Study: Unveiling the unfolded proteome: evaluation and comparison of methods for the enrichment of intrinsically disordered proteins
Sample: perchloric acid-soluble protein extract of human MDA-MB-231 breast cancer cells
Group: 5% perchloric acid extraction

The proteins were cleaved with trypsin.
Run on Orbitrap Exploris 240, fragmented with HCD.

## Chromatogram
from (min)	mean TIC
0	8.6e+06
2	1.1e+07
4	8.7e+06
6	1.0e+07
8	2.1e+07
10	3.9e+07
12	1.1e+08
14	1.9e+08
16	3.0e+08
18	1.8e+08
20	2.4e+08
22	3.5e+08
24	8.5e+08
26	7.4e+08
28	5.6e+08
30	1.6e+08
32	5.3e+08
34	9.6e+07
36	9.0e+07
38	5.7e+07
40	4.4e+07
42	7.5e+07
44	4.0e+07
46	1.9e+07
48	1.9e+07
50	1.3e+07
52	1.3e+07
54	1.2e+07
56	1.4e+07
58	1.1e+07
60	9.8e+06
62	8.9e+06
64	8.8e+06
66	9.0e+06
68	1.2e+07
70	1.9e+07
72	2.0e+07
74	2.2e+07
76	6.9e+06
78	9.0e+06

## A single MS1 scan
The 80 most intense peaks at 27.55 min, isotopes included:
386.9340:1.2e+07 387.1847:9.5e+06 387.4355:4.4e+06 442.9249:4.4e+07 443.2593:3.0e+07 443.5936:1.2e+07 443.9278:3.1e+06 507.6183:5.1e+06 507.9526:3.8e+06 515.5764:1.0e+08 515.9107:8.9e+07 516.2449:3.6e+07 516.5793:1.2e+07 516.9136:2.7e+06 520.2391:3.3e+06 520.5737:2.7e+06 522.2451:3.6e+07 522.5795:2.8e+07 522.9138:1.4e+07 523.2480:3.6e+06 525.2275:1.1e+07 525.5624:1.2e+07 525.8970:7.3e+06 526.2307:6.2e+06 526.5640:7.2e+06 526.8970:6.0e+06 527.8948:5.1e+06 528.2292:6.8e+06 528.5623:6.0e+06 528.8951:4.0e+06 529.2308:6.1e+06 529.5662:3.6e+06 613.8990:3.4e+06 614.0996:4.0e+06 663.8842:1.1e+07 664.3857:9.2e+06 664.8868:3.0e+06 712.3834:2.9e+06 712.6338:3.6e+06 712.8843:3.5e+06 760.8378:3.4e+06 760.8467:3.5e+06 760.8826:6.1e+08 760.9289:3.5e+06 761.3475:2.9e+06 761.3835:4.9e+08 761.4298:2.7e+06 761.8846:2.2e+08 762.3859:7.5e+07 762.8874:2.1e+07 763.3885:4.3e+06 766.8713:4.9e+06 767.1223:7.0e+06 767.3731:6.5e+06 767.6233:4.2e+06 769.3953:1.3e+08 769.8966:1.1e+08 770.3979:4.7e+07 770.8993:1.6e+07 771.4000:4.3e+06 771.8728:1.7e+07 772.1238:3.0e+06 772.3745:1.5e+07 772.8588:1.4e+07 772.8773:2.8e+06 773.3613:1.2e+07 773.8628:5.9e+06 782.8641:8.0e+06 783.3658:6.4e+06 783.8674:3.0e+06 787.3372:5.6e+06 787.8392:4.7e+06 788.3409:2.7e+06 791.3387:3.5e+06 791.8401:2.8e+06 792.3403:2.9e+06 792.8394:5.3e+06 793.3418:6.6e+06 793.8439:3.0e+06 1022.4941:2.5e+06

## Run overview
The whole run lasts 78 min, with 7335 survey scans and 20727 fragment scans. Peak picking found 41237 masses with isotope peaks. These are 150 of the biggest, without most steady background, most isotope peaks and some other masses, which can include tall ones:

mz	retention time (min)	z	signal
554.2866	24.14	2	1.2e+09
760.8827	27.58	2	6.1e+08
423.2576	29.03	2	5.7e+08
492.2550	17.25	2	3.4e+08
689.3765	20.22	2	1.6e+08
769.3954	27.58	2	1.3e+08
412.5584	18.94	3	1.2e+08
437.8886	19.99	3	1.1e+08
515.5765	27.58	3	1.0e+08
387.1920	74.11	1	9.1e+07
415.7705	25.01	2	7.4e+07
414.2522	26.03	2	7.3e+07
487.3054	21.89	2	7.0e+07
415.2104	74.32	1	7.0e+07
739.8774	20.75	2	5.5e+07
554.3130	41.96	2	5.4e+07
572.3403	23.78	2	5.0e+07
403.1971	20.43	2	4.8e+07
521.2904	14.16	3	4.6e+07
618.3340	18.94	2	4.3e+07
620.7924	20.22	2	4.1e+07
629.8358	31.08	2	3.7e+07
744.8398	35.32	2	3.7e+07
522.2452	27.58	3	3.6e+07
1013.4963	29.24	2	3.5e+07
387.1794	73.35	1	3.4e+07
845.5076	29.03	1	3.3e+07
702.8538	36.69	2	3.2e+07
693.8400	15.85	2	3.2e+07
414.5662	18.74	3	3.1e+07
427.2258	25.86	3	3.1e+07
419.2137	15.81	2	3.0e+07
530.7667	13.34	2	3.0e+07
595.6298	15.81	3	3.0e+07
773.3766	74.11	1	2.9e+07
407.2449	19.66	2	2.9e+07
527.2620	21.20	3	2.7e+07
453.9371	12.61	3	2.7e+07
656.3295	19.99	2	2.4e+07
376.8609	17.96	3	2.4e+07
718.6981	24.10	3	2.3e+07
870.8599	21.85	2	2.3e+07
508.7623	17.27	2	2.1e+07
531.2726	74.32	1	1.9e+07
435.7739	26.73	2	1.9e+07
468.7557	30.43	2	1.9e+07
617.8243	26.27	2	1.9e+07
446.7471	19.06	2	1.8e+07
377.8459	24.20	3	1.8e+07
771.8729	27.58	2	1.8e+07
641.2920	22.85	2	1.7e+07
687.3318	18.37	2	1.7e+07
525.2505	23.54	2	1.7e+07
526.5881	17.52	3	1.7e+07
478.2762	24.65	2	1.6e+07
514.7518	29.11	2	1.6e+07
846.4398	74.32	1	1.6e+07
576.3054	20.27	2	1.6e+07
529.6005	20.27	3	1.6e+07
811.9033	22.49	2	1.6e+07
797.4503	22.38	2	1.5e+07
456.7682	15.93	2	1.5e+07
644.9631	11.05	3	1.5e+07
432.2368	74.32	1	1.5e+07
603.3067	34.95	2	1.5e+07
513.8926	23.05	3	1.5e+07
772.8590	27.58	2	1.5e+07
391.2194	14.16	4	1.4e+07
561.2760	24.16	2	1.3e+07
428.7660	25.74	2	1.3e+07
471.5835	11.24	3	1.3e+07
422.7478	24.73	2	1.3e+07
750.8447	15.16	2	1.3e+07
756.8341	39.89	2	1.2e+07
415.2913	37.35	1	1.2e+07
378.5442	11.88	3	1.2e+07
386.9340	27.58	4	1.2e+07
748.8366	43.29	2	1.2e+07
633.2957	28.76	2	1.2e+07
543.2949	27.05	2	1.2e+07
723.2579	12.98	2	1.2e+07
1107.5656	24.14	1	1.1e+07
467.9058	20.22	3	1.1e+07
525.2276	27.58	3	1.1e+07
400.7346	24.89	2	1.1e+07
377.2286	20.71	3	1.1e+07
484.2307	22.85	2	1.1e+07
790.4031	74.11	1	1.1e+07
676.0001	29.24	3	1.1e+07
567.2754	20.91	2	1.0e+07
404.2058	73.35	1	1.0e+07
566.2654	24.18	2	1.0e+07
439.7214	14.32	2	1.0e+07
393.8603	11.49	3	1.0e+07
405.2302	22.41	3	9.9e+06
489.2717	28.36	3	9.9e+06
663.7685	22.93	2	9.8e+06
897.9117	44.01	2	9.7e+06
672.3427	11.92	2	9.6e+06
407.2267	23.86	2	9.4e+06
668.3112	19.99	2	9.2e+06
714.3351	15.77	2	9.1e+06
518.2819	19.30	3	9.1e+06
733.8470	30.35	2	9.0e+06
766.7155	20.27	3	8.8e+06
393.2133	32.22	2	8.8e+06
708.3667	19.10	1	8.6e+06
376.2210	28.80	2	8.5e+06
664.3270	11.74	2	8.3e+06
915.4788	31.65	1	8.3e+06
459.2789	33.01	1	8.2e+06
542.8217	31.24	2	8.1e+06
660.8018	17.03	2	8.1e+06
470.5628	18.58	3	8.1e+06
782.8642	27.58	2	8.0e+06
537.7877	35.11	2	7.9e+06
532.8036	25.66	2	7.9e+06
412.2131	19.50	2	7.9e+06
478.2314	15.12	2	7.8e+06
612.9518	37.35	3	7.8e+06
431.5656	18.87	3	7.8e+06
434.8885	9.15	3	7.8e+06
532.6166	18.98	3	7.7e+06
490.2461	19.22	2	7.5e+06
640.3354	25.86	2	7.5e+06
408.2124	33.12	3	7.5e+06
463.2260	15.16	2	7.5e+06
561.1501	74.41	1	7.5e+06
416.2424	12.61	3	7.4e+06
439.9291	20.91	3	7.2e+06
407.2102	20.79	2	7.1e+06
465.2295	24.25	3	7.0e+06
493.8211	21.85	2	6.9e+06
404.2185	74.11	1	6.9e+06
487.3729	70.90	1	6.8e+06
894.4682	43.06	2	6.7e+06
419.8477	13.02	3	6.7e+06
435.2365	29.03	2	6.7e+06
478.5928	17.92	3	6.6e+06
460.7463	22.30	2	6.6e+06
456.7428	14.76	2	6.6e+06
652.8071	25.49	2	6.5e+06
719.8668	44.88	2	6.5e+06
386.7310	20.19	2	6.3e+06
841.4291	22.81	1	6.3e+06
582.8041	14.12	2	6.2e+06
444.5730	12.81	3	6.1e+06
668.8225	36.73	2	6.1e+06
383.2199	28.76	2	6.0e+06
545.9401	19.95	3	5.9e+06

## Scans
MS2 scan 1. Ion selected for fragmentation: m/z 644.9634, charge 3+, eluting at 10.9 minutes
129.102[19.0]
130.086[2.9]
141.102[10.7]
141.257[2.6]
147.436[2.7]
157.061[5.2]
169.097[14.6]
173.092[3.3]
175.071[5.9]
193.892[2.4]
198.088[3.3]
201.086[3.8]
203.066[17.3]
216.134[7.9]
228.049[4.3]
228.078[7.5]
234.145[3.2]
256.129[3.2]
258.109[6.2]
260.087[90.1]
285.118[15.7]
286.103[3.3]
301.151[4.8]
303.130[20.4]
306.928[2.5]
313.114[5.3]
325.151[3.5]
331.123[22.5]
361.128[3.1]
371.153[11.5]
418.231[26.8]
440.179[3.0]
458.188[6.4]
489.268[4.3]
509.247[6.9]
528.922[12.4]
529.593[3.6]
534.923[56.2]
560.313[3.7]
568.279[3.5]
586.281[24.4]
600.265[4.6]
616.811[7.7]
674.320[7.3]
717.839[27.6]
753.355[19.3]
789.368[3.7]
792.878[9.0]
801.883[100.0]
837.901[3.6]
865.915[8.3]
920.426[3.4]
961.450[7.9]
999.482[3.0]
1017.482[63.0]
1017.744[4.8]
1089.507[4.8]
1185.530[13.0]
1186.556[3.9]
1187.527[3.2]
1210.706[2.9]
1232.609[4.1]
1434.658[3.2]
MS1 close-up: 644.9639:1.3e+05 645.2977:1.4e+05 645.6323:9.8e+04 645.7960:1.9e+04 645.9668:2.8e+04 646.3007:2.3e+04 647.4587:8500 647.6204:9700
Possible sequences:
1. SDGAPASDSKPGSSEAAPSSK - confident, 99%
Protein: Brain acid soluble protein 1 (BASP1, P80723)
Fragment assignments: 129.102 [y1-H2O+] | 130.086 [y1-NH3+] | 141.102 [internal AP-CO] | 169.097 [internal AP] | 173.092 [internal EA-CO] | 175.071 [a2+] | 201.086 [internal EA] | 203.066 [b2+] | 216.134 [y2-H2O+] | 234.145 [y2+] | 256.129 [internal PAS] | 260.087 [b3+] | 303.130 [a4+] | 313.114 [b4-H2O+] | 331.123 [b4+] | 371.153 [internal PASD] | 418.231 [y4+] | 458.188 [internal PASDS] | 489.268 [y5+] | 509.247 [y11++] | 560.313 [y6+] | 586.281 [internal PASDSK] | 616.811 [y13++] | 674.320 [y14++] | 717.839 [y15++] | 753.355 [y16++] | 792.878 [y17-H2O++] | 801.883 [y17++] | 865.915 [y19++] | 920.426 [y10+] | 999.482 [y11-H2O+] | 1017.482 [y11+] | 1232.609 [y13+] | 1434.658 [y15+]

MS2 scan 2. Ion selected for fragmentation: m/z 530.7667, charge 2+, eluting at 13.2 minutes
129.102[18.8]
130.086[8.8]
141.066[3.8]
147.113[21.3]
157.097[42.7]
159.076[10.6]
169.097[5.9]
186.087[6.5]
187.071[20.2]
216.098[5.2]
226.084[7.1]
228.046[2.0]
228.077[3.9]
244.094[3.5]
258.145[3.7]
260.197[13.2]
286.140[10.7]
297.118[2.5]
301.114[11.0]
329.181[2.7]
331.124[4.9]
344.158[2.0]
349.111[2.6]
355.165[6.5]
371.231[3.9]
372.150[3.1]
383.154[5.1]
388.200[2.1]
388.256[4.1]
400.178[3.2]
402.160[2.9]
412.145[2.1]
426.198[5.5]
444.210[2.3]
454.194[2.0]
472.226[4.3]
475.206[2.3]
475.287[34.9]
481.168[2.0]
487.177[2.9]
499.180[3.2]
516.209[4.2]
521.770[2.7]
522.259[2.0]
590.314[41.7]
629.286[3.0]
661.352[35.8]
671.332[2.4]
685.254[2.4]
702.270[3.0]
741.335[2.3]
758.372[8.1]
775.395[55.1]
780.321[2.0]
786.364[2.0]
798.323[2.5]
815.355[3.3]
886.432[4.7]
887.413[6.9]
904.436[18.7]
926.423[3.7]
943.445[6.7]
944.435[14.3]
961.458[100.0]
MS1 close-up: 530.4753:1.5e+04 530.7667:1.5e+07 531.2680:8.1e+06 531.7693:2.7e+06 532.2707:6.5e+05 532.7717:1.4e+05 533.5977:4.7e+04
Possible sequences:
1. VGENADSQIK - confident, 99%
Protein: Histone H1.0 (H1-0, P07305)
Fragment assignments: 129.102 [a2+] | 130.086 [y1-NH3+] | 147.113 [y1+] | 157.097 [b2+] | 159.076 [internal GE-CO] | 186.087 [internal NA] | 187.071 [internal GE] | 216.098 [internal SQ] | 226.084 [internal EN-H2O] | 244.094 [internal EN] | 258.145 [a3+] | 260.197 [y2+] | 286.140 [b3+] | 301.114 [internal GEN] | 329.181 [internal SQI] | 331.124 [internal DSQ] | 371.231 [y3-NH3+] | 372.150 [internal GENA] | 383.154 [b4-NH3+] | 388.200 [y7++] | 388.256 [y3+] | 400.178 [b4+] | 402.160 [internal ADSQ] | 444.210 [y8-NH3++] | 454.194 [b5-NH3+] | 472.226 [y9-H2O++] | 475.287 [y4+] | 522.259 [prec-NH3++] | 590.314 [y5+] | 661.352 [y6+] | 758.372 [y7-NH3+] | 775.395 [y7+] | 886.432 [y8-H2O+] | 887.413 [y8-NH3+] | 904.436 [y8+] | 943.445 [y9-H2O+] | 944.435 [y9-NH3+] | 961.458 [y9+]

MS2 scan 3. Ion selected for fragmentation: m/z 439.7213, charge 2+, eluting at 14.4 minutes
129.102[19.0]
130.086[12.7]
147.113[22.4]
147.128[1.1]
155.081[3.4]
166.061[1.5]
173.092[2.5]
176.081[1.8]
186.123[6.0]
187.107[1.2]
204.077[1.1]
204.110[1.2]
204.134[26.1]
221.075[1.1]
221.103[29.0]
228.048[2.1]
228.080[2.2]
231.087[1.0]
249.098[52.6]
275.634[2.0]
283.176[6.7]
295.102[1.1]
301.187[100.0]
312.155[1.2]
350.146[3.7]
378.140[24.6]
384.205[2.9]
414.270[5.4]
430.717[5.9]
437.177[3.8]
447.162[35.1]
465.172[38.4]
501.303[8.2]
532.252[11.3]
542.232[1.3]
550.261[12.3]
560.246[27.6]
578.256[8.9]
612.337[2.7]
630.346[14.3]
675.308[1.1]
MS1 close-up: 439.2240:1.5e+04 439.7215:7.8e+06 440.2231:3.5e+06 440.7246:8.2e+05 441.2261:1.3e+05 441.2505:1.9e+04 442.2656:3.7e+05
Possible sequences:
1. (pyro)-QHESIPGK - confident, 99%
Protein: Immortalization up-regulated protein (IMUP, Q9GZP8)
Fragment assignments: 129.102 [y1-H2O+] | 130.086 [y1-NH3+] | 147.113 [y1+] | 155.081 [internal PG] | 186.123 [y2-H2O+] | 187.107 [y2-NH3+] | 204.134 [y2+] | 221.103 [a2+] | 231.087 [b2-H2O+] | 249.098 [b2+] | 283.176 [y3-H2O+] | 301.187 [y3+] | 350.146 [a3+] | 378.140 [b3+] | 384.205 [y7++] | 414.270 [y4+] | 430.717 [prec-H2O++] | 437.177 [a4+] | 447.162 [b4-H2O+] | 465.172 [b4+] | 501.303 [y5+] | 550.261 [a5+] | 560.246 [b5-H2O+] | 578.256 [b5+] | 612.337 [y6-H2O+] | 630.346 [y6+] | 675.308 [b6+]

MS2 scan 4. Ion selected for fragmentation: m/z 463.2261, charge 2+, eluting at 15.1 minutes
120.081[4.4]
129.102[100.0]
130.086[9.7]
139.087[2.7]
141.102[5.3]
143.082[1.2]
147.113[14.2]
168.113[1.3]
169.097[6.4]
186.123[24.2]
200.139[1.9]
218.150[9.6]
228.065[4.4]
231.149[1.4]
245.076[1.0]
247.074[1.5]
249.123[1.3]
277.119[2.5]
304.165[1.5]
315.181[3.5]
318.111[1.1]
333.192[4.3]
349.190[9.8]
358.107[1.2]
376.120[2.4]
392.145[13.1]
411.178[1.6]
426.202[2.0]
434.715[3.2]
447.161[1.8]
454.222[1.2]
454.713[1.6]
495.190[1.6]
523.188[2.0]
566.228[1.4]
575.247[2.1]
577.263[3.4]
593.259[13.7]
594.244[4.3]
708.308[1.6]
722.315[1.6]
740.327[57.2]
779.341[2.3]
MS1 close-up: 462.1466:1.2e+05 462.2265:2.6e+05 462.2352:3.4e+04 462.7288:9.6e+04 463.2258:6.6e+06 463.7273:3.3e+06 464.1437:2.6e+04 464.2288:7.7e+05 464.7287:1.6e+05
Possible sequences:
1. GKFEDMAK - confident, 99%
Protein: High mobility group protein B1 (HMGB1, P09429) (or a close relative)
Fragment assignments: 120.081 [imm(F)] | 129.102 [y1-H2O+] | 130.086 [y1-NH3+] | 147.113 [y1+] | 168.113 [b2-H2O+] | 169.097 [b2-NH3+] | 186.123 [b2+] | 200.139 [y2-H2O+] | 218.150 [y2+] | 245.076 [internal ED] | 247.074 [internal DM] | 249.123 [internal FE-CO] | 277.119 [internal FE] | 315.181 [b3-H2O+] | 318.111 [internal DMA] | 333.192 [b3+] | 349.190 [y3+] | 358.107 [internal EDM-H2O] | 376.120 [internal EDM] | 392.145 [internal FED] | 426.202 [y7-NH3++] | 434.715 [y7++] | 454.222 [prec-H2O++] | 454.713 [prec-NH3++] | 523.188 [internal FEDM] | 575.247 [y5-H2O+] | 577.263 [b5+] | 593.259 [y5+] | 708.308 [b6+] | 722.315 [y6-H2O+] | 740.327 [y6+] | 779.341 [b7+]

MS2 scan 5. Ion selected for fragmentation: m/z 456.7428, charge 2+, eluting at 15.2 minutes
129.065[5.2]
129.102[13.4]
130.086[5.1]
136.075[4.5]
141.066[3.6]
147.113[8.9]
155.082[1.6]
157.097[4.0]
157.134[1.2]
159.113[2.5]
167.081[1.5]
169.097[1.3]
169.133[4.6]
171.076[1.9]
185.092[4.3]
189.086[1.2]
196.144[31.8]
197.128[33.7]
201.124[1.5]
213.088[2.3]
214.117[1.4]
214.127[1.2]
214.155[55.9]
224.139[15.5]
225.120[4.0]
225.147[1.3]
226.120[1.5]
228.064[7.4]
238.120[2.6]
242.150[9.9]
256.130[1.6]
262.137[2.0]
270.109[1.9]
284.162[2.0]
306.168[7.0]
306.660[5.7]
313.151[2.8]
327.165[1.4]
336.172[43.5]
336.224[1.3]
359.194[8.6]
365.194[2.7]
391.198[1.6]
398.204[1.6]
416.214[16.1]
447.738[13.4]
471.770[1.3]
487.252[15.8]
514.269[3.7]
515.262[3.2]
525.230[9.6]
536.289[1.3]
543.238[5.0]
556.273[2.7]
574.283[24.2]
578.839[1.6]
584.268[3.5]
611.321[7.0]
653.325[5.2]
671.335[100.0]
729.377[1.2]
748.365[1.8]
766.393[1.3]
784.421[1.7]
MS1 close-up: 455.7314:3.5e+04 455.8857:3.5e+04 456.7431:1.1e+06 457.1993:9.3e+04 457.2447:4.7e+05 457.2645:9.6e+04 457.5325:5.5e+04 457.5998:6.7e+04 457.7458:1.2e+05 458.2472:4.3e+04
Possible sequences:
1. QLPSAGPDK - confident, 99%
Protein: Alpha-endosulfine (ENSA, O43768)
Fragment assignments: 129.065 [internal AG] | 129.102 [y1-H2O+] | 130.086 [y1-NH3+] | 147.113 [y1+] | 155.082 [internal GP] | 157.097 [internal PS-CO] | 167.081 [internal PS-H2O] | 185.092 [internal PS] | 213.088 [internal PD] | 214.155 [a2+] | 224.139 [b2-H2O+] | 225.120 [b2-NH3+] | 226.120 [internal AGP] | 238.120 [internal PSA-H2O] | 242.150 [b2+] | 256.130 [internal PSA] | 262.137 [y2+] | 270.109 [internal GPD] | 313.151 [internal PSAG] | 327.165 [y7-H2O++] | 336.172 [y7++] | 359.194 [y3+] | 398.204 [y4-H2O+] | 416.214 [y4+] | 447.738 [prec-H2O++] | 487.252 [y5+] | 525.230 [internal PSAGPD] | 556.273 [y6-H2O+] | 574.283 [y6+] | 653.325 [y7-H2O+] | 671.335 [y7+] | 748.365 [b8-H2O+] | 784.421 [y8+]

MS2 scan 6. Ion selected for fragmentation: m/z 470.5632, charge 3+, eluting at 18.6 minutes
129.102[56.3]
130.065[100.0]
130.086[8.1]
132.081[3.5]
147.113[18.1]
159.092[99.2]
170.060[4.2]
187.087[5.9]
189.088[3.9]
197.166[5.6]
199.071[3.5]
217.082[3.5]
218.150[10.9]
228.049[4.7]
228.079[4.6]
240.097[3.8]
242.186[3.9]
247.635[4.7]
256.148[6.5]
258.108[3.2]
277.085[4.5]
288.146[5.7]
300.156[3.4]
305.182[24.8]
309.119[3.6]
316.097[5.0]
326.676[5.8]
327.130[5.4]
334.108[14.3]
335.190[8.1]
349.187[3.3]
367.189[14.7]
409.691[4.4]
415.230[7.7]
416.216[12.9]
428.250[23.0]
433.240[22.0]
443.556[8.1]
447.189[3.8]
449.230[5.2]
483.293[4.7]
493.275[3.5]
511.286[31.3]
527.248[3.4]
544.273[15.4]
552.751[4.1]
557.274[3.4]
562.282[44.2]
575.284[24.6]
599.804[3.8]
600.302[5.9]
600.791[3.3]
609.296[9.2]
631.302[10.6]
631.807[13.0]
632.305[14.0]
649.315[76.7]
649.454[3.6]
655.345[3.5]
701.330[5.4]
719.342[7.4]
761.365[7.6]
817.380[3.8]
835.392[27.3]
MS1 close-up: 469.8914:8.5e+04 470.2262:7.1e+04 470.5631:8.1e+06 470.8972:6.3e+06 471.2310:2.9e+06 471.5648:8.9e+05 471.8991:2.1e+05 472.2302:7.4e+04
Possible sequences:
1. KLGEM(ox)WSEQSAK - confident, 99%
Protein: High mobility group protein B2 (HMGB2, P26583)
Fragment assignments: 129.102 [y1-H2O+] | 130.086 [y1-NH3+] | 147.113 [y1+] | 159.092 [imm(W)] | 189.088 [internal SE-CO] | 199.071 [internal SE-H2O] | 217.082 [internal SE] | 218.150 [y2+] | 240.097 [internal EQ-H2O] | 242.186 [b2+] | 258.108 [internal EQ] | 277.085 [internal EM(ox)] | 288.146 [b5++] | 300.156 [internal LGE] | 305.182 [y3+] | 316.097 [internal GEM(ox)-H2O] | 334.108 [internal GEM(ox)] | 409.691 [y7-NH3++] | 415.230 [y4-H2O+] | 416.216 [y4-NH3+] | 428.250 [b4+] | 433.240 [y4+] | 447.189 [internal LGEM(ox)] | 449.230 [prec-CH4SO+++] | 511.286 [b5-CH4SO+] | 544.273 [y5-H2O+] | 557.274 [b5-H2O+] | 562.282 [y5+] | 575.284 [b5+] | 631.302 [y6-H2O+] | 649.315 [y6+] | 761.365 [b6+] | 817.380 [y7-H2O+] | 835.392 [y7+]

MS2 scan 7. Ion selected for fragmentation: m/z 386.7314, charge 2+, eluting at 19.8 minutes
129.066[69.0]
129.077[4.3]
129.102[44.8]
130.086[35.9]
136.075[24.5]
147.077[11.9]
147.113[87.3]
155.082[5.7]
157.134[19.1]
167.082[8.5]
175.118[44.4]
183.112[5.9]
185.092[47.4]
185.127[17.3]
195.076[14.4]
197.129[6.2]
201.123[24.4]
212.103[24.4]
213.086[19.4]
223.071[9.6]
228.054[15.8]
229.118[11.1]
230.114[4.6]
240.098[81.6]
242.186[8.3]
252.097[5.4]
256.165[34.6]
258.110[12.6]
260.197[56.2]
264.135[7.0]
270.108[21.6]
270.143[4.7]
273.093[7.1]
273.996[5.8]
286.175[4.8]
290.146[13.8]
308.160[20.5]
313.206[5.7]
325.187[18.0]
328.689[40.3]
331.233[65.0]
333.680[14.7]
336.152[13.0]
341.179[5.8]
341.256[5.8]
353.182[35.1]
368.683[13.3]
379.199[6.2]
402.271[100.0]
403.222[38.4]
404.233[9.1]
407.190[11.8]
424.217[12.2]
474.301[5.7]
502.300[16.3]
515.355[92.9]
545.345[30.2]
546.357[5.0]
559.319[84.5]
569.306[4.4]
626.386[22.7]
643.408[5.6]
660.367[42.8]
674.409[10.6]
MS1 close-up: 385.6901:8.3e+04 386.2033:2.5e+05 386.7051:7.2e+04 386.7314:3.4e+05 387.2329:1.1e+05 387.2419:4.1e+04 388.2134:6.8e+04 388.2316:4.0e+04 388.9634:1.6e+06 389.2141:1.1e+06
Possible sequences:
1. EQLAALK - confident, 99%
Protein: ATPase inhibitor, mitochondrial (ATP5IF1, Q9UII2)
Fragment assignments: 129.102 [y1-H2O+] | 130.086 [y1-NH3+] | 147.113 [y1+] | 230.114 [a2+] | 240.098 [b2-H2O+] | 242.186 [y2-H2O+] | 256.165 [internal LAA] | 258.110 [b2+] | 260.197 [y2+] | 331.233 [y3+] | 353.182 [b3-H2O+] | 402.271 [y4+] | 424.217 [b4-H2O+] | 515.355 [y5+] | 626.386 [y6-NH3+] | 643.408 [y6+]

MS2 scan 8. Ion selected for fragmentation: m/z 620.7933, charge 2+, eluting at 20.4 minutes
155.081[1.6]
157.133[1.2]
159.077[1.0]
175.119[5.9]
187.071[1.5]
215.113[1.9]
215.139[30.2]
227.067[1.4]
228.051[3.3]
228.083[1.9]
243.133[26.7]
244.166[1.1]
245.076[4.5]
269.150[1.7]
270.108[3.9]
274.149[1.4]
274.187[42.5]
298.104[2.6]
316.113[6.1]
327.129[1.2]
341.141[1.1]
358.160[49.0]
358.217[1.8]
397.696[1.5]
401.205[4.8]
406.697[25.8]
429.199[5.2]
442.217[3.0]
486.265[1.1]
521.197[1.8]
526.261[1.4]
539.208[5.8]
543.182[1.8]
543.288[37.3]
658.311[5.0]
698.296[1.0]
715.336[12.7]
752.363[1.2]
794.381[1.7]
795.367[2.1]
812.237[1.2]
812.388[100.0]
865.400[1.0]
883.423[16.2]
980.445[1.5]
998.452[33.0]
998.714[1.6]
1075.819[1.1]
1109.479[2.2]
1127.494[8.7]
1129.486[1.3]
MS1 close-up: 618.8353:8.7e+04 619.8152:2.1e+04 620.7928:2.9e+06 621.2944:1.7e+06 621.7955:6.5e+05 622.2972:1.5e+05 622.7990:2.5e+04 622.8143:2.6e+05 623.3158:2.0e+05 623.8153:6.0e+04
Possible sequences:
1. IEDAPGDGPDVR - confident, 99%
Protein: P antigen family member 5 (PAGE5, Q96GU1)
Fragment assignments: 155.081 [internal PG] | 159.077 [internal DA-CO] | 175.119 [y1+] | 187.071 [internal DA] | 215.139 [a2+] | 227.067 [internal ED-H2O] | 243.133 [b2+] | 245.076 [internal ED] | 270.108 [internal PGD] | 274.187 [y2+] | 298.104 [internal EDA-H2O] | 316.113 [internal EDA] | 327.129 [internal PGDG] | 358.160 [b3+] | 397.696 [y8-H2O++] | 401.205 [a4+] | 406.697 [y8++] | 429.199 [b4+] | 442.217 [y9++] | 486.265 [y4+] | 539.208 [internal PGDGPD] | 543.288 [y5+] | 658.311 [y6+] | 698.296 [b7+] | 715.336 [y7+] | 794.381 [y8-H2O+] | 795.367 [y8-NH3+] | 812.388 [y8+] | 883.423 [y9+] | 980.445 [y10-H2O+] | 998.452 [y10+] | 1109.479 [y11-H2O+] | 1127.494 [y11+]

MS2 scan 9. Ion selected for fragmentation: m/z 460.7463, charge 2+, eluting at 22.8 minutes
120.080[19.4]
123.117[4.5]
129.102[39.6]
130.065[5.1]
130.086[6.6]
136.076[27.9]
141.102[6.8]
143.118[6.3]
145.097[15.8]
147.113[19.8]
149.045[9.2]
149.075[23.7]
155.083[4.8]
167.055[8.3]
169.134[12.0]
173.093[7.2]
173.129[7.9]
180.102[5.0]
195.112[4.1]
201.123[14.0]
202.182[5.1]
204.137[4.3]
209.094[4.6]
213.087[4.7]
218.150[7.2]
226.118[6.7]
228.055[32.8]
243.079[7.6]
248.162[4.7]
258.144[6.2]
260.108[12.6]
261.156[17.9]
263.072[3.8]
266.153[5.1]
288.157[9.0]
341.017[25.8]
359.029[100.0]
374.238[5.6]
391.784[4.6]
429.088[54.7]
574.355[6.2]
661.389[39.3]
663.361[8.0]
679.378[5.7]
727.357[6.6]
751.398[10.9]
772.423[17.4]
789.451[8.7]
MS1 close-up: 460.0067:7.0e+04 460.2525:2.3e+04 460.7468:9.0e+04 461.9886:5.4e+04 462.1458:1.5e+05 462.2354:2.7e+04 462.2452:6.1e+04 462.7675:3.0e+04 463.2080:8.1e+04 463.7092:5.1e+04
Possible sequences:
1. MQSLSLNK - confident, 99%
Protein: 28 kDa heat- and acid-stable phosphoprotein (PDAP1, Q13442)
Fragment assignments: 129.102 [y1-H2O+] | 130.086 [y1-NH3+] | 147.113 [y1+] | 243.079 [b2-NH3+] | 260.108 [b2+] | 261.156 [y2+] | 288.157 [internal SLS] | 374.238 [y3+] | 574.355 [y5+] | 661.389 [y6+] | 772.423 [y7-NH3+] | 789.451 [y7+]

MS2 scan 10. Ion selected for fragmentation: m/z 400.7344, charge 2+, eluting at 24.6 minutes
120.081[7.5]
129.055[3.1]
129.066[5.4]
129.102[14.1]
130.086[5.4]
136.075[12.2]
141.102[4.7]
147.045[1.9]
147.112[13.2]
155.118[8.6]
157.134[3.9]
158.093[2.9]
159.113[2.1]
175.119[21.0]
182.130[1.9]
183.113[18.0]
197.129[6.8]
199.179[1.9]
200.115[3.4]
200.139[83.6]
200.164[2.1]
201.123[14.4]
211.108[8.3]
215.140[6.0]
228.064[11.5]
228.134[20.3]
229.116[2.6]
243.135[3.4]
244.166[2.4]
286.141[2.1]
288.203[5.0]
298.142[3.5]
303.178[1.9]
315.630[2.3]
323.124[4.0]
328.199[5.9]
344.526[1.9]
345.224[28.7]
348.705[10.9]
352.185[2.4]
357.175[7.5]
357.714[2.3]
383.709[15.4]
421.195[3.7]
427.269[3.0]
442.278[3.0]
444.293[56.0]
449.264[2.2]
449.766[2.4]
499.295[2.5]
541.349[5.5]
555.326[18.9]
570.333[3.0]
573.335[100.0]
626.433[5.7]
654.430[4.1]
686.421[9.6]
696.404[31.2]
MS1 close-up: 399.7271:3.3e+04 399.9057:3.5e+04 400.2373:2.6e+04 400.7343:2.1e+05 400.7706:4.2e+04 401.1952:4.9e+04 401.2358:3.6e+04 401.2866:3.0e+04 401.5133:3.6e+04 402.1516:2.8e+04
Possible sequences:
1. NLEVGIR - confident, 99%
Protein: Leydig cell tumor 10 kDa protein homolog (C19orf53, Q9UNZ5)
Fragment assignments: 158.093 [y1-NH3+] | 175.119 [y1+] | 200.139 [a2+] | 201.123 [internal EV-CO] | 211.108 [b2-NH3+] | 215.140 [internal LE-CO] | 228.134 [b2+] | 229.116 [internal EV] | 243.135 [internal LE] | 286.141 [internal EVG] | 288.203 [y2+] | 328.199 [y3-NH3+] | 345.224 [y3+] | 357.175 [b3+] | 427.269 [y4-NH3+] | 444.293 [y4+] | 555.326 [y5-H2O+] | 573.335 [y5+] | 686.421 [y6+]

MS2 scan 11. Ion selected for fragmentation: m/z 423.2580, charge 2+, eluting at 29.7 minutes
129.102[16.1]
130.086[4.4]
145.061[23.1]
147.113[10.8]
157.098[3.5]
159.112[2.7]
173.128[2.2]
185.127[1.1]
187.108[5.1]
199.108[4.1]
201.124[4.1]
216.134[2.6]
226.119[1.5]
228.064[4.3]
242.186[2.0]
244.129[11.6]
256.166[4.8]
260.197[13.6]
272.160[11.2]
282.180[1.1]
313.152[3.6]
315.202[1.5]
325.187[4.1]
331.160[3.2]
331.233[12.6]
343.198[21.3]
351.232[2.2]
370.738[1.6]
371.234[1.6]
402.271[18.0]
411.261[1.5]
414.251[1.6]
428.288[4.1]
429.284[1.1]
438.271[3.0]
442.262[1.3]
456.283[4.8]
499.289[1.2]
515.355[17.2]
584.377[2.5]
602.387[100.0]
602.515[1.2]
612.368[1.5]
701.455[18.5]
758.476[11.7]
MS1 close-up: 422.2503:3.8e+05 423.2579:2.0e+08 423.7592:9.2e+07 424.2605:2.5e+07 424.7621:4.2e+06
Possible sequences:
1. SGVSLAALK - confident, 99%
Protein: Histone H1.2 (H1-2, P16403) (or a close relative)
Fragment assignments: 129.102 [y1-H2O+] | 130.086 [y1-NH3+] | 145.061 [b2+] | 147.113 [y1+] | 157.098 [internal GV] | 159.112 [internal VS-CO] | 173.128 [internal SL-CO] | 185.127 [internal LA] | 187.108 [internal VS] | 201.124 [internal SL] | 216.134 [a3+] | 226.119 [b3-H2O+] | 242.186 [y2-H2O+] | 244.129 [b3+] | 256.166 [internal LAA] | 260.197 [y2+] | 272.160 [internal SLA] | 313.152 [b4-H2O+] | 331.160 [b4+] | 331.233 [y3+] | 343.198 [internal SLAA] | 351.232 [y7++] | 370.738 [y8-H2O++] | 402.271 [y4+] | 414.251 [prec-H2O++] | 515.355 [y5+] | 584.377 [y6-H2O+] | 602.387 [y6+] | 701.455 [y7+] | 758.476 [y8+]

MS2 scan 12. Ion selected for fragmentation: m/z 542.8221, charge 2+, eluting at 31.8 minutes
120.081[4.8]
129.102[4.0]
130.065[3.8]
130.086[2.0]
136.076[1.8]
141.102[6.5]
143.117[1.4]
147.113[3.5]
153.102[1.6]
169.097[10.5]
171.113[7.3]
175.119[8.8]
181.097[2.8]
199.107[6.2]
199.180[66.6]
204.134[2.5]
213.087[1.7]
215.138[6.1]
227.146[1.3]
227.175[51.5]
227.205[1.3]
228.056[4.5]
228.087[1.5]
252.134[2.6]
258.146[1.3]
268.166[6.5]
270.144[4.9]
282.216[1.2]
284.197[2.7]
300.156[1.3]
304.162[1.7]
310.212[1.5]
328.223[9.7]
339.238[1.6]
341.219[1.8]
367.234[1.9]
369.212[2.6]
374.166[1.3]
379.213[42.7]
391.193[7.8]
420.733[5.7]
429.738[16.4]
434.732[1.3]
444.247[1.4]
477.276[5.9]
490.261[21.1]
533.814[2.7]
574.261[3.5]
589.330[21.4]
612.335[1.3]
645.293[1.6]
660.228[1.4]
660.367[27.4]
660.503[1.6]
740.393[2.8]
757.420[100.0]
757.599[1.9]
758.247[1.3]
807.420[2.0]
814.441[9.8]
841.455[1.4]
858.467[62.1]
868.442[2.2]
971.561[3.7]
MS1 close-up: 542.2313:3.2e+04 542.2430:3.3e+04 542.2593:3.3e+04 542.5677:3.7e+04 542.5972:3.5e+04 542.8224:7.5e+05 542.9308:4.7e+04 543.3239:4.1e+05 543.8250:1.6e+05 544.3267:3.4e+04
Possible sequences:
1. LITPAVVSER - confident, 99%
Protein: Small ribosomal subunit protein eS25 (RPS25, P62851)
Fragment assignments: 141.102 [internal PA-CO] | 143.117 [internal AV-CO] | 169.097 [internal PA] | 171.113 [internal AV] | 175.119 [y1+] | 181.097 [internal TP-H2O] | 199.107 [internal TP] | 199.180 [a2+] | 215.138 [internal IT] | 227.175 [b2+] | 252.134 [internal TPA-H2O] | 268.166 [internal PAV] | 270.144 [internal TPA] | 304.162 [y2+] | 310.212 [b3-H2O+] | 328.223 [b3+] | 367.234 [internal PAVV] | 369.212 [internal TPAV] | 374.166 [y3-NH3+] | 379.213 [y7++] | 391.193 [y3+] | 420.733 [y8-H2O++] | 429.738 [y8++] | 477.276 [y9-H2O++] | 490.261 [y4+] | 533.814 [prec-H2O++] | 589.330 [y5+] | 660.367 [y6+] | 740.393 [y7-NH3+] | 757.420 [y7+] | 858.467 [y8+]

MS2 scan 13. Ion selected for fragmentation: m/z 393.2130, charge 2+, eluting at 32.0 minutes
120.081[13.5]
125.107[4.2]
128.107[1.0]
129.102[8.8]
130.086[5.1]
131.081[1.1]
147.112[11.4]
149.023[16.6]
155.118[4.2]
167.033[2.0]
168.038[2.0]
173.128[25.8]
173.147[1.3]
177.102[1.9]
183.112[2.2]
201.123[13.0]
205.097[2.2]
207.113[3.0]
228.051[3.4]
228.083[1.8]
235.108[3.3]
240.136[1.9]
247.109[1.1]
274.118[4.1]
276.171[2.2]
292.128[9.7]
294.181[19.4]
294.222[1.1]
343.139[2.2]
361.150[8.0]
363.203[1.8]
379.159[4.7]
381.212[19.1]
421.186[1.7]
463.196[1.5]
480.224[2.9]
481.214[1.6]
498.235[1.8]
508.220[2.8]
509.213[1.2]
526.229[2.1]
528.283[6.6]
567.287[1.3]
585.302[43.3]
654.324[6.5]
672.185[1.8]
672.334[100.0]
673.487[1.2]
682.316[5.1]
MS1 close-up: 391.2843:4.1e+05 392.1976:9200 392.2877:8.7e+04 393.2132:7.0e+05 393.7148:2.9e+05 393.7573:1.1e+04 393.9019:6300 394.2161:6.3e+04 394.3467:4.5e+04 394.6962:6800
Possible sequences:
1. LSGFSFK - confident, 99%
Protein: Myristoylated alanine-rich C-kinase substrate (MARCKS, P29966)
Fragment assignments: 120.081 [imm(F)] | 129.102 [y1-H2O+] | 130.086 [y1-NH3+] | 147.112 [y1+] | 173.128 [a2+] | 177.102 [internal GF-CO] | 183.112 [b2-H2O+] | 201.123 [b2+] | 205.097 [internal GF] | 207.113 [internal FS-CO] | 235.108 [internal FS] | 240.136 [b3-H2O+] | 274.118 [internal SGF-H2O] | 276.171 [y2-H2O+] | 292.128 [internal SGF] | 294.181 [y2+] | 363.203 [y3-H2O+] | 379.159 [internal SGFS] | 381.212 [y3+] | 528.283 [y4+] | 567.287 [y5-H2O+] | 585.302 [y5+] | 654.324 [y6-H2O+] | 672.334 [y6+]

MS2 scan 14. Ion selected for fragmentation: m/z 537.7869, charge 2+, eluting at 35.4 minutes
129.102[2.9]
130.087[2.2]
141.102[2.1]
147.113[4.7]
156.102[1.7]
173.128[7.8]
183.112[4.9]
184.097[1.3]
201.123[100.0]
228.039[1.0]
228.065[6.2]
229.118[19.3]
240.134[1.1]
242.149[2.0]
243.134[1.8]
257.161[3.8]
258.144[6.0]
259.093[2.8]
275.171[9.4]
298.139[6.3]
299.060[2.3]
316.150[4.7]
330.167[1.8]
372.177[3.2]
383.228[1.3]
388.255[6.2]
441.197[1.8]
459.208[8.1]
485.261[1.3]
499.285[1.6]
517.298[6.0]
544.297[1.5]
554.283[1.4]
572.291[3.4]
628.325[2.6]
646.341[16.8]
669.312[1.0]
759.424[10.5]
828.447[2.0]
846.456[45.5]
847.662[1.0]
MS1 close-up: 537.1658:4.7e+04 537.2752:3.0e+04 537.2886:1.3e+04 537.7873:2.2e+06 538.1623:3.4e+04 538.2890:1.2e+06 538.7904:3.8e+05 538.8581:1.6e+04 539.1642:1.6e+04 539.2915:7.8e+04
Possible sequences:
1. DLSLEEIQK - confident, 99%
Protein: Stathmin (STMN1, P16949) (or a close relative)
Fragment assignments: 129.102 [y1-H2O+] | 130.087 [y1-NH3+] | 147.113 [y1+] | 201.123 [a2+] | 229.118 [b2+] | 242.149 [internal IQ] | 243.134 [internal LE] | 257.161 [y2-H2O+] | 258.144 [y2-NH3+] | 259.093 [internal EE] | 275.171 [y2+] | 298.139 [b3-H2O+] | 316.150 [b3+] | 330.167 [internal SLE] | 372.177 [internal LEE] | 388.255 [y3+] | 459.208 [internal SLEE] | 485.261 [internal LEEI] | 499.285 [y4-H2O+] | 517.298 [y4+] | 628.325 [y5-H2O+] | 646.341 [y5+] | 669.312 [b6-H2O+] | 759.424 [y6+] | 828.447 [y7-H2O+] | 846.456 [y7+]

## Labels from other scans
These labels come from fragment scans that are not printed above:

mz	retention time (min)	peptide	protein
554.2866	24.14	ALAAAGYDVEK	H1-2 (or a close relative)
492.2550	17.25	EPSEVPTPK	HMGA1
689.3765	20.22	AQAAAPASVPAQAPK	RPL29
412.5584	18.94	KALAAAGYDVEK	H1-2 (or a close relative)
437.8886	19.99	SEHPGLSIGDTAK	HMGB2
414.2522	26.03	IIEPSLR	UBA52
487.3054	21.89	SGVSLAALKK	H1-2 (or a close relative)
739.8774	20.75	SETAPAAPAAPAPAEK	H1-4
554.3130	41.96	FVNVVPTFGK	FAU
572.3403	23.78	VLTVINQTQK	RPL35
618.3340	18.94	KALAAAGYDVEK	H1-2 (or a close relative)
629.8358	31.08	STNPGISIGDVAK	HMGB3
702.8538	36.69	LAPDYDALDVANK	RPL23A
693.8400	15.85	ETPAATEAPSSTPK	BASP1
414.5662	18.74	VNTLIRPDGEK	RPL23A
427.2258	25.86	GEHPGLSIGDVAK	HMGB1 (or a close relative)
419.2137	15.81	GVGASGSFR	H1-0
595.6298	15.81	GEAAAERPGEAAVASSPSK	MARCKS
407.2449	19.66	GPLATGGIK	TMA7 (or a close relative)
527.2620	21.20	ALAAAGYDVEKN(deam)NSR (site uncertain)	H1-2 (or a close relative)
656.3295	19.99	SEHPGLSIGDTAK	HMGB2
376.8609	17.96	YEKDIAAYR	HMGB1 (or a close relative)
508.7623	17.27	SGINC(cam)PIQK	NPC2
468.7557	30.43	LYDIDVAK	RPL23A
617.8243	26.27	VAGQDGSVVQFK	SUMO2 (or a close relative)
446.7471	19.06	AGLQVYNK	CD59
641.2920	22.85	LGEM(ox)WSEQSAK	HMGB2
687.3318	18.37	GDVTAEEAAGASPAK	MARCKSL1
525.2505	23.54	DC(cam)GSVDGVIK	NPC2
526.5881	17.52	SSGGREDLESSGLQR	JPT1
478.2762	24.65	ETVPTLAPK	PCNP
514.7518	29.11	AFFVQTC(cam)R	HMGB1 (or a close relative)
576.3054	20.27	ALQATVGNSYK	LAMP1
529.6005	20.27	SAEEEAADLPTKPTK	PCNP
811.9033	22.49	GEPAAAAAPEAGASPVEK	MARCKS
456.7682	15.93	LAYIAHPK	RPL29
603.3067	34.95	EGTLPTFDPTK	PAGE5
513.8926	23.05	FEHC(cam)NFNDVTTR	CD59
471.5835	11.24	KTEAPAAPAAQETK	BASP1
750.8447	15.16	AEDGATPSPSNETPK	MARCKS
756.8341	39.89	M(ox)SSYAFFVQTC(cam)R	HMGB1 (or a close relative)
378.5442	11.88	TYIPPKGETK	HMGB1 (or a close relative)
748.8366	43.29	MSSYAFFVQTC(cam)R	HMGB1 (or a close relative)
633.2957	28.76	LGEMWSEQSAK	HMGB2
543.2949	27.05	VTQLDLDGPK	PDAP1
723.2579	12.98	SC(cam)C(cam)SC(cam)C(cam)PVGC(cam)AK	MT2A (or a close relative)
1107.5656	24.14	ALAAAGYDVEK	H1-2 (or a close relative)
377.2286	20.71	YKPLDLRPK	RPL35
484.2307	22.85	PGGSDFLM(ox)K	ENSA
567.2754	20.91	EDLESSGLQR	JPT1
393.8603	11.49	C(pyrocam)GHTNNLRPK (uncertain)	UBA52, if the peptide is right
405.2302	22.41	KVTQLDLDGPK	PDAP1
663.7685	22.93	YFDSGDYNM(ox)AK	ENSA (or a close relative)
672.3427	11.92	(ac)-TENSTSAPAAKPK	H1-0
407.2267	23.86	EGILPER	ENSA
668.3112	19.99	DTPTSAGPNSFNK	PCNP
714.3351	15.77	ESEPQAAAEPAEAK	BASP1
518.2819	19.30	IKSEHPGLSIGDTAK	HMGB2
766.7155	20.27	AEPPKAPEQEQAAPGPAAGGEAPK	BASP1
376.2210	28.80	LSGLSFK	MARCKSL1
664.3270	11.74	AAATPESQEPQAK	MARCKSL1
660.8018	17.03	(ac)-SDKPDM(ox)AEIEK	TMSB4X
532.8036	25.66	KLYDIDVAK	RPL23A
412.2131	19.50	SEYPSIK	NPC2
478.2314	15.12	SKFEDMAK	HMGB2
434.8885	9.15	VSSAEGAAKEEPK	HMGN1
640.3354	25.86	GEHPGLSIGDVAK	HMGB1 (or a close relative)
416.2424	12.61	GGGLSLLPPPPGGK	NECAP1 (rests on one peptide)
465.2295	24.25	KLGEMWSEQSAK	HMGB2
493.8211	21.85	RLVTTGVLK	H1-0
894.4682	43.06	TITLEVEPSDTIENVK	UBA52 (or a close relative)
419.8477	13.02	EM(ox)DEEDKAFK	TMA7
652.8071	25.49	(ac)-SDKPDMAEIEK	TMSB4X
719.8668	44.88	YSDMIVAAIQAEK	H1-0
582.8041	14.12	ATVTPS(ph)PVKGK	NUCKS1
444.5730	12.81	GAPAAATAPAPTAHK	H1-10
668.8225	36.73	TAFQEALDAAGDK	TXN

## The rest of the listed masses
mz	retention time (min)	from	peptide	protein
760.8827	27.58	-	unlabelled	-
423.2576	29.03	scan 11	SGVSLAALK	H1-2 (or a close relative)
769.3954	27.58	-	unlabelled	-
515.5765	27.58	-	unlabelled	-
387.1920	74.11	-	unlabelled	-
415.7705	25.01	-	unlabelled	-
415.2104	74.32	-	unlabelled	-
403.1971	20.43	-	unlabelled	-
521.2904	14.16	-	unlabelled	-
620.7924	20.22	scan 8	IEDAPGDGPDVR	PAGE5
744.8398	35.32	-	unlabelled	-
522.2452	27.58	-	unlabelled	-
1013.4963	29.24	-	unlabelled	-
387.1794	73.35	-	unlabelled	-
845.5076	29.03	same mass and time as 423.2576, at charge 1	SGVSLAALK	H1-2 (or a close relative)
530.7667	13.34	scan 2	VGENADSQIK	H1-0
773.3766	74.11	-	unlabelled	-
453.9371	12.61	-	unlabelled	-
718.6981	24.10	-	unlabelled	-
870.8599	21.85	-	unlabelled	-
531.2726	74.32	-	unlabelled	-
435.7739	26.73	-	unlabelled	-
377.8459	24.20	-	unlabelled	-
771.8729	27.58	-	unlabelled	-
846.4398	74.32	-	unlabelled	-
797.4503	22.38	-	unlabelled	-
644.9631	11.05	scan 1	SDGAPASDSKPGSSEAAPSSK	BASP1
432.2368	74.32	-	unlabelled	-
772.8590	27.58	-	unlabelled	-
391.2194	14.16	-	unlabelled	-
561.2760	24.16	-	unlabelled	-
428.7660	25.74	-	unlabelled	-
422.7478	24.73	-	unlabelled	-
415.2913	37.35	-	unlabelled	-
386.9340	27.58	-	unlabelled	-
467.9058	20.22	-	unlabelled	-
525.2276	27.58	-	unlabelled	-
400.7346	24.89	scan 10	NLEVGIR	C19orf53
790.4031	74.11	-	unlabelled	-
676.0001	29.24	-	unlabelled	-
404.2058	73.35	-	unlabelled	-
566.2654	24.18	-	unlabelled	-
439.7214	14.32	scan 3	(pyro)-QHESIPGK	IMUP
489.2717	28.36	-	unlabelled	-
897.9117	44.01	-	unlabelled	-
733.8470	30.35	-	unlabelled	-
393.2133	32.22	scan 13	LSGFSFK	MARCKS
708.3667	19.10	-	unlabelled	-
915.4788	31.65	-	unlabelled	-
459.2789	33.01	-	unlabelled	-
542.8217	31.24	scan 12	LITPAVVSER	RPS25
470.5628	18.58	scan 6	KLGEM(ox)WSEQSAK	HMGB2
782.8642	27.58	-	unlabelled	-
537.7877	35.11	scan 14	DLSLEEIQK	STMN1 (or a close relative)
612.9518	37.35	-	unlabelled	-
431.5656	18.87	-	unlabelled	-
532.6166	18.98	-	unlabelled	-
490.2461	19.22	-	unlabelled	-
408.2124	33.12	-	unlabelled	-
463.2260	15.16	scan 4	GKFEDMAK	HMGB1 (or a close relative)
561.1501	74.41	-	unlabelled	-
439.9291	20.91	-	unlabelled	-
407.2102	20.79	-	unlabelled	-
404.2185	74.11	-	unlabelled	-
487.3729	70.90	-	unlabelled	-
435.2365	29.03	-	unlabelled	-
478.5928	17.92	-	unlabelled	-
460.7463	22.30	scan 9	MQSLSLNK	PDAP1
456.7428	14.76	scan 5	QLPSAGPDK	ENSA
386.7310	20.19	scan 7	EQLAALK	ATP5IF1
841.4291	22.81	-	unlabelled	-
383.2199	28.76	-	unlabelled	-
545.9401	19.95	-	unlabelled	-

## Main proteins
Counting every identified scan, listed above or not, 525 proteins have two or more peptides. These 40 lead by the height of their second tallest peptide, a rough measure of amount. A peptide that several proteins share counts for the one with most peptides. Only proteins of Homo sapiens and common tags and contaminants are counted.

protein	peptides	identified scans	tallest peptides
Histone H1.2 (H1-2, P16403)	25	99	1.2e+09 5.9e+08 5.7e+08
High mobility group protein HMG-I/HMG-Y (HMGA1, P17096)	11	40	3.4e+08 2.1e+08 9.5e+07
Large ribosomal subunit protein uL23 (RPL23A, P62750)	14	45	3.2e+07 3.1e+07 1.9e+07
Histone H1.0 (H1-0, P07305)	8	33	3.0e+07 3.0e+07 9.6e+06
High mobility group protein B1 (HMGB1, P09429)	30	152	3.1e+07 2.4e+07 1.6e+07
Ubiquitin-ribosomal protein eL40 fusion protein (UBA52, P62987)	7	28	7.3e+07 2.0e+07 1.0e+07
High mobility group protein B2 (HMGB2, P26583)	15	79	1.1e+08 1.7e+07 9.1e+06
NPC intracellular cholesterol transporter 2 (NPC2, P61916)	11	19	2.1e+07 1.7e+07 1.5e+07
Myristoylated alanine-rich C-kinase substrate (MARCKS, P29966)	18	36	3.0e+07 1.6e+07 1.3e+07
PEST proteolytic signal-containing nuclear protein (PCNP, Q8WW12)	6	13	1.6e+07 1.6e+07 1.1e+07
Brain acid soluble protein 1 (BASP1, P80723)	23	35	3.2e+07 1.5e+07 1.5e+07
P antigen family member 5 (PAGE5, Q96GU1)	11	23	4.1e+07 1.5e+07 4.6e+06
CD59 glycoprotein (CD59, P13987)	7	23	1.8e+07 1.5e+07 4.1e+06
Lysosome-associated membrane glycoprotein 1 (LAMP1, P11279)	13	17	1.6e+07 1.5e+07 3.4e+06
Large ribosomal subunit protein eL29 (RPL29, P47914)	8	14	1.6e+08 1.5e+07 3.4e+06
Large ribosomal subunit protein uL29 (RPL35, P42766)	4	16	5.0e+07 1.1e+07 3.9e+05
Jupiter microtubule associated homolog 1 (JPT1, Q9UK76)	12	24	1.7e+07 1.0e+07 8.9e+05
28 kDa heat- and acid-stable phosphoprotein (PDAP1, Q13442)	9	24	1.2e+07 9.9e+06 6.6e+06
Alpha-endosulfine (ENSA, O43768)	14	33	1.1e+07 9.8e+06 9.4e+06
MARCKS-related protein (MARCKSL1, P49006)	6	13	1.7e+07 8.5e+06 8.3e+06
Lysosome-associated membrane glycoprotein 2 (LAMP2, P13473)	6	14	1.3e+07 7.9e+06 7.4e+05
Translation machinery-associated protein 7 (TMA7, Q9Y2S6)	3	6	2.9e+07 6.7e+06 6.7e+05
Nuclear ubiquitous casein and cyclin-dependent kinase substrate 1 (NUCKS1, Q9H1E3)	9	15	6.1e+07 6.2e+06 1.6e+06
Mesencephalic astrocyte-derived neurotrophic factor (MANF, P55145)	16	32	5.7e+06 5.6e+06 5.3e+06
High mobility group protein B3 (HMGB3, O15347)	11	44	3.7e+07 5.4e+06 2.9e+06
Thioredoxin (TXN, P10599)	6	18	6.1e+06 5.1e+06 1.7e+06
Small ubiquitin-related modifier 2 (SUMO2, P61956)	3	7	1.9e+07 5.0e+06 5.0e+05
Stathmin (STMN1, P16949)	8	16	7.9e+06 4.7e+06 4.1e+06
Actin, cytoplasmic 2 (ACTG1, P63261)	15	37	5.4e+06 4.6e+06 3.6e+06
Progranulin (GRN, P28799)	18	33	4.8e+06 4.4e+06 3.0e+06
Non-histone chromosomal protein HMG-17 (HMGN2, P05204)	3	8	5.4e+06 4.1e+06 2.7e+05
Elongation factor 1-alpha 1 (EEF1A1, P68104) (or a close relative)	14	22	5.3e+06 4.0e+06 3.6e+06
Small ribosomal subunit protein eS25 (RPS25, P62851)	5	16	8.1e+06 3.5e+06 3.4e+06
Thymosin beta-4 (TMSB4X, P62328)	5	15	8.1e+06 3.4e+06 3.0e+06
Endothelial differentiation-related factor 1 (EDF1, O60869)	5	12	4.7e+06 3.4e+06 2.2e+06
Keratin, type I cytoskeletal 10 (KRT10, P13645), a common contaminant	22	32	4.8e+06 3.2e+06 1.8e+06
Keratin, type II cytoskeletal 1 (KRT1, P04264), a common contaminant	26	46	4.3e+06 2.9e+06 2.5e+06
Immortalization up-regulated protein (IMUP, Q9GZP8)	3	9	1.0e+07 2.7e+06 0
Trypsin (P00761, Sus scrofa), a common contaminant	3	7	2.0e+08 2.7e+06 3.3e+05
Complement decay-accelerating factor (CD55, P08174)	12	27	4.8e+06 2.6e+06 1.5e+06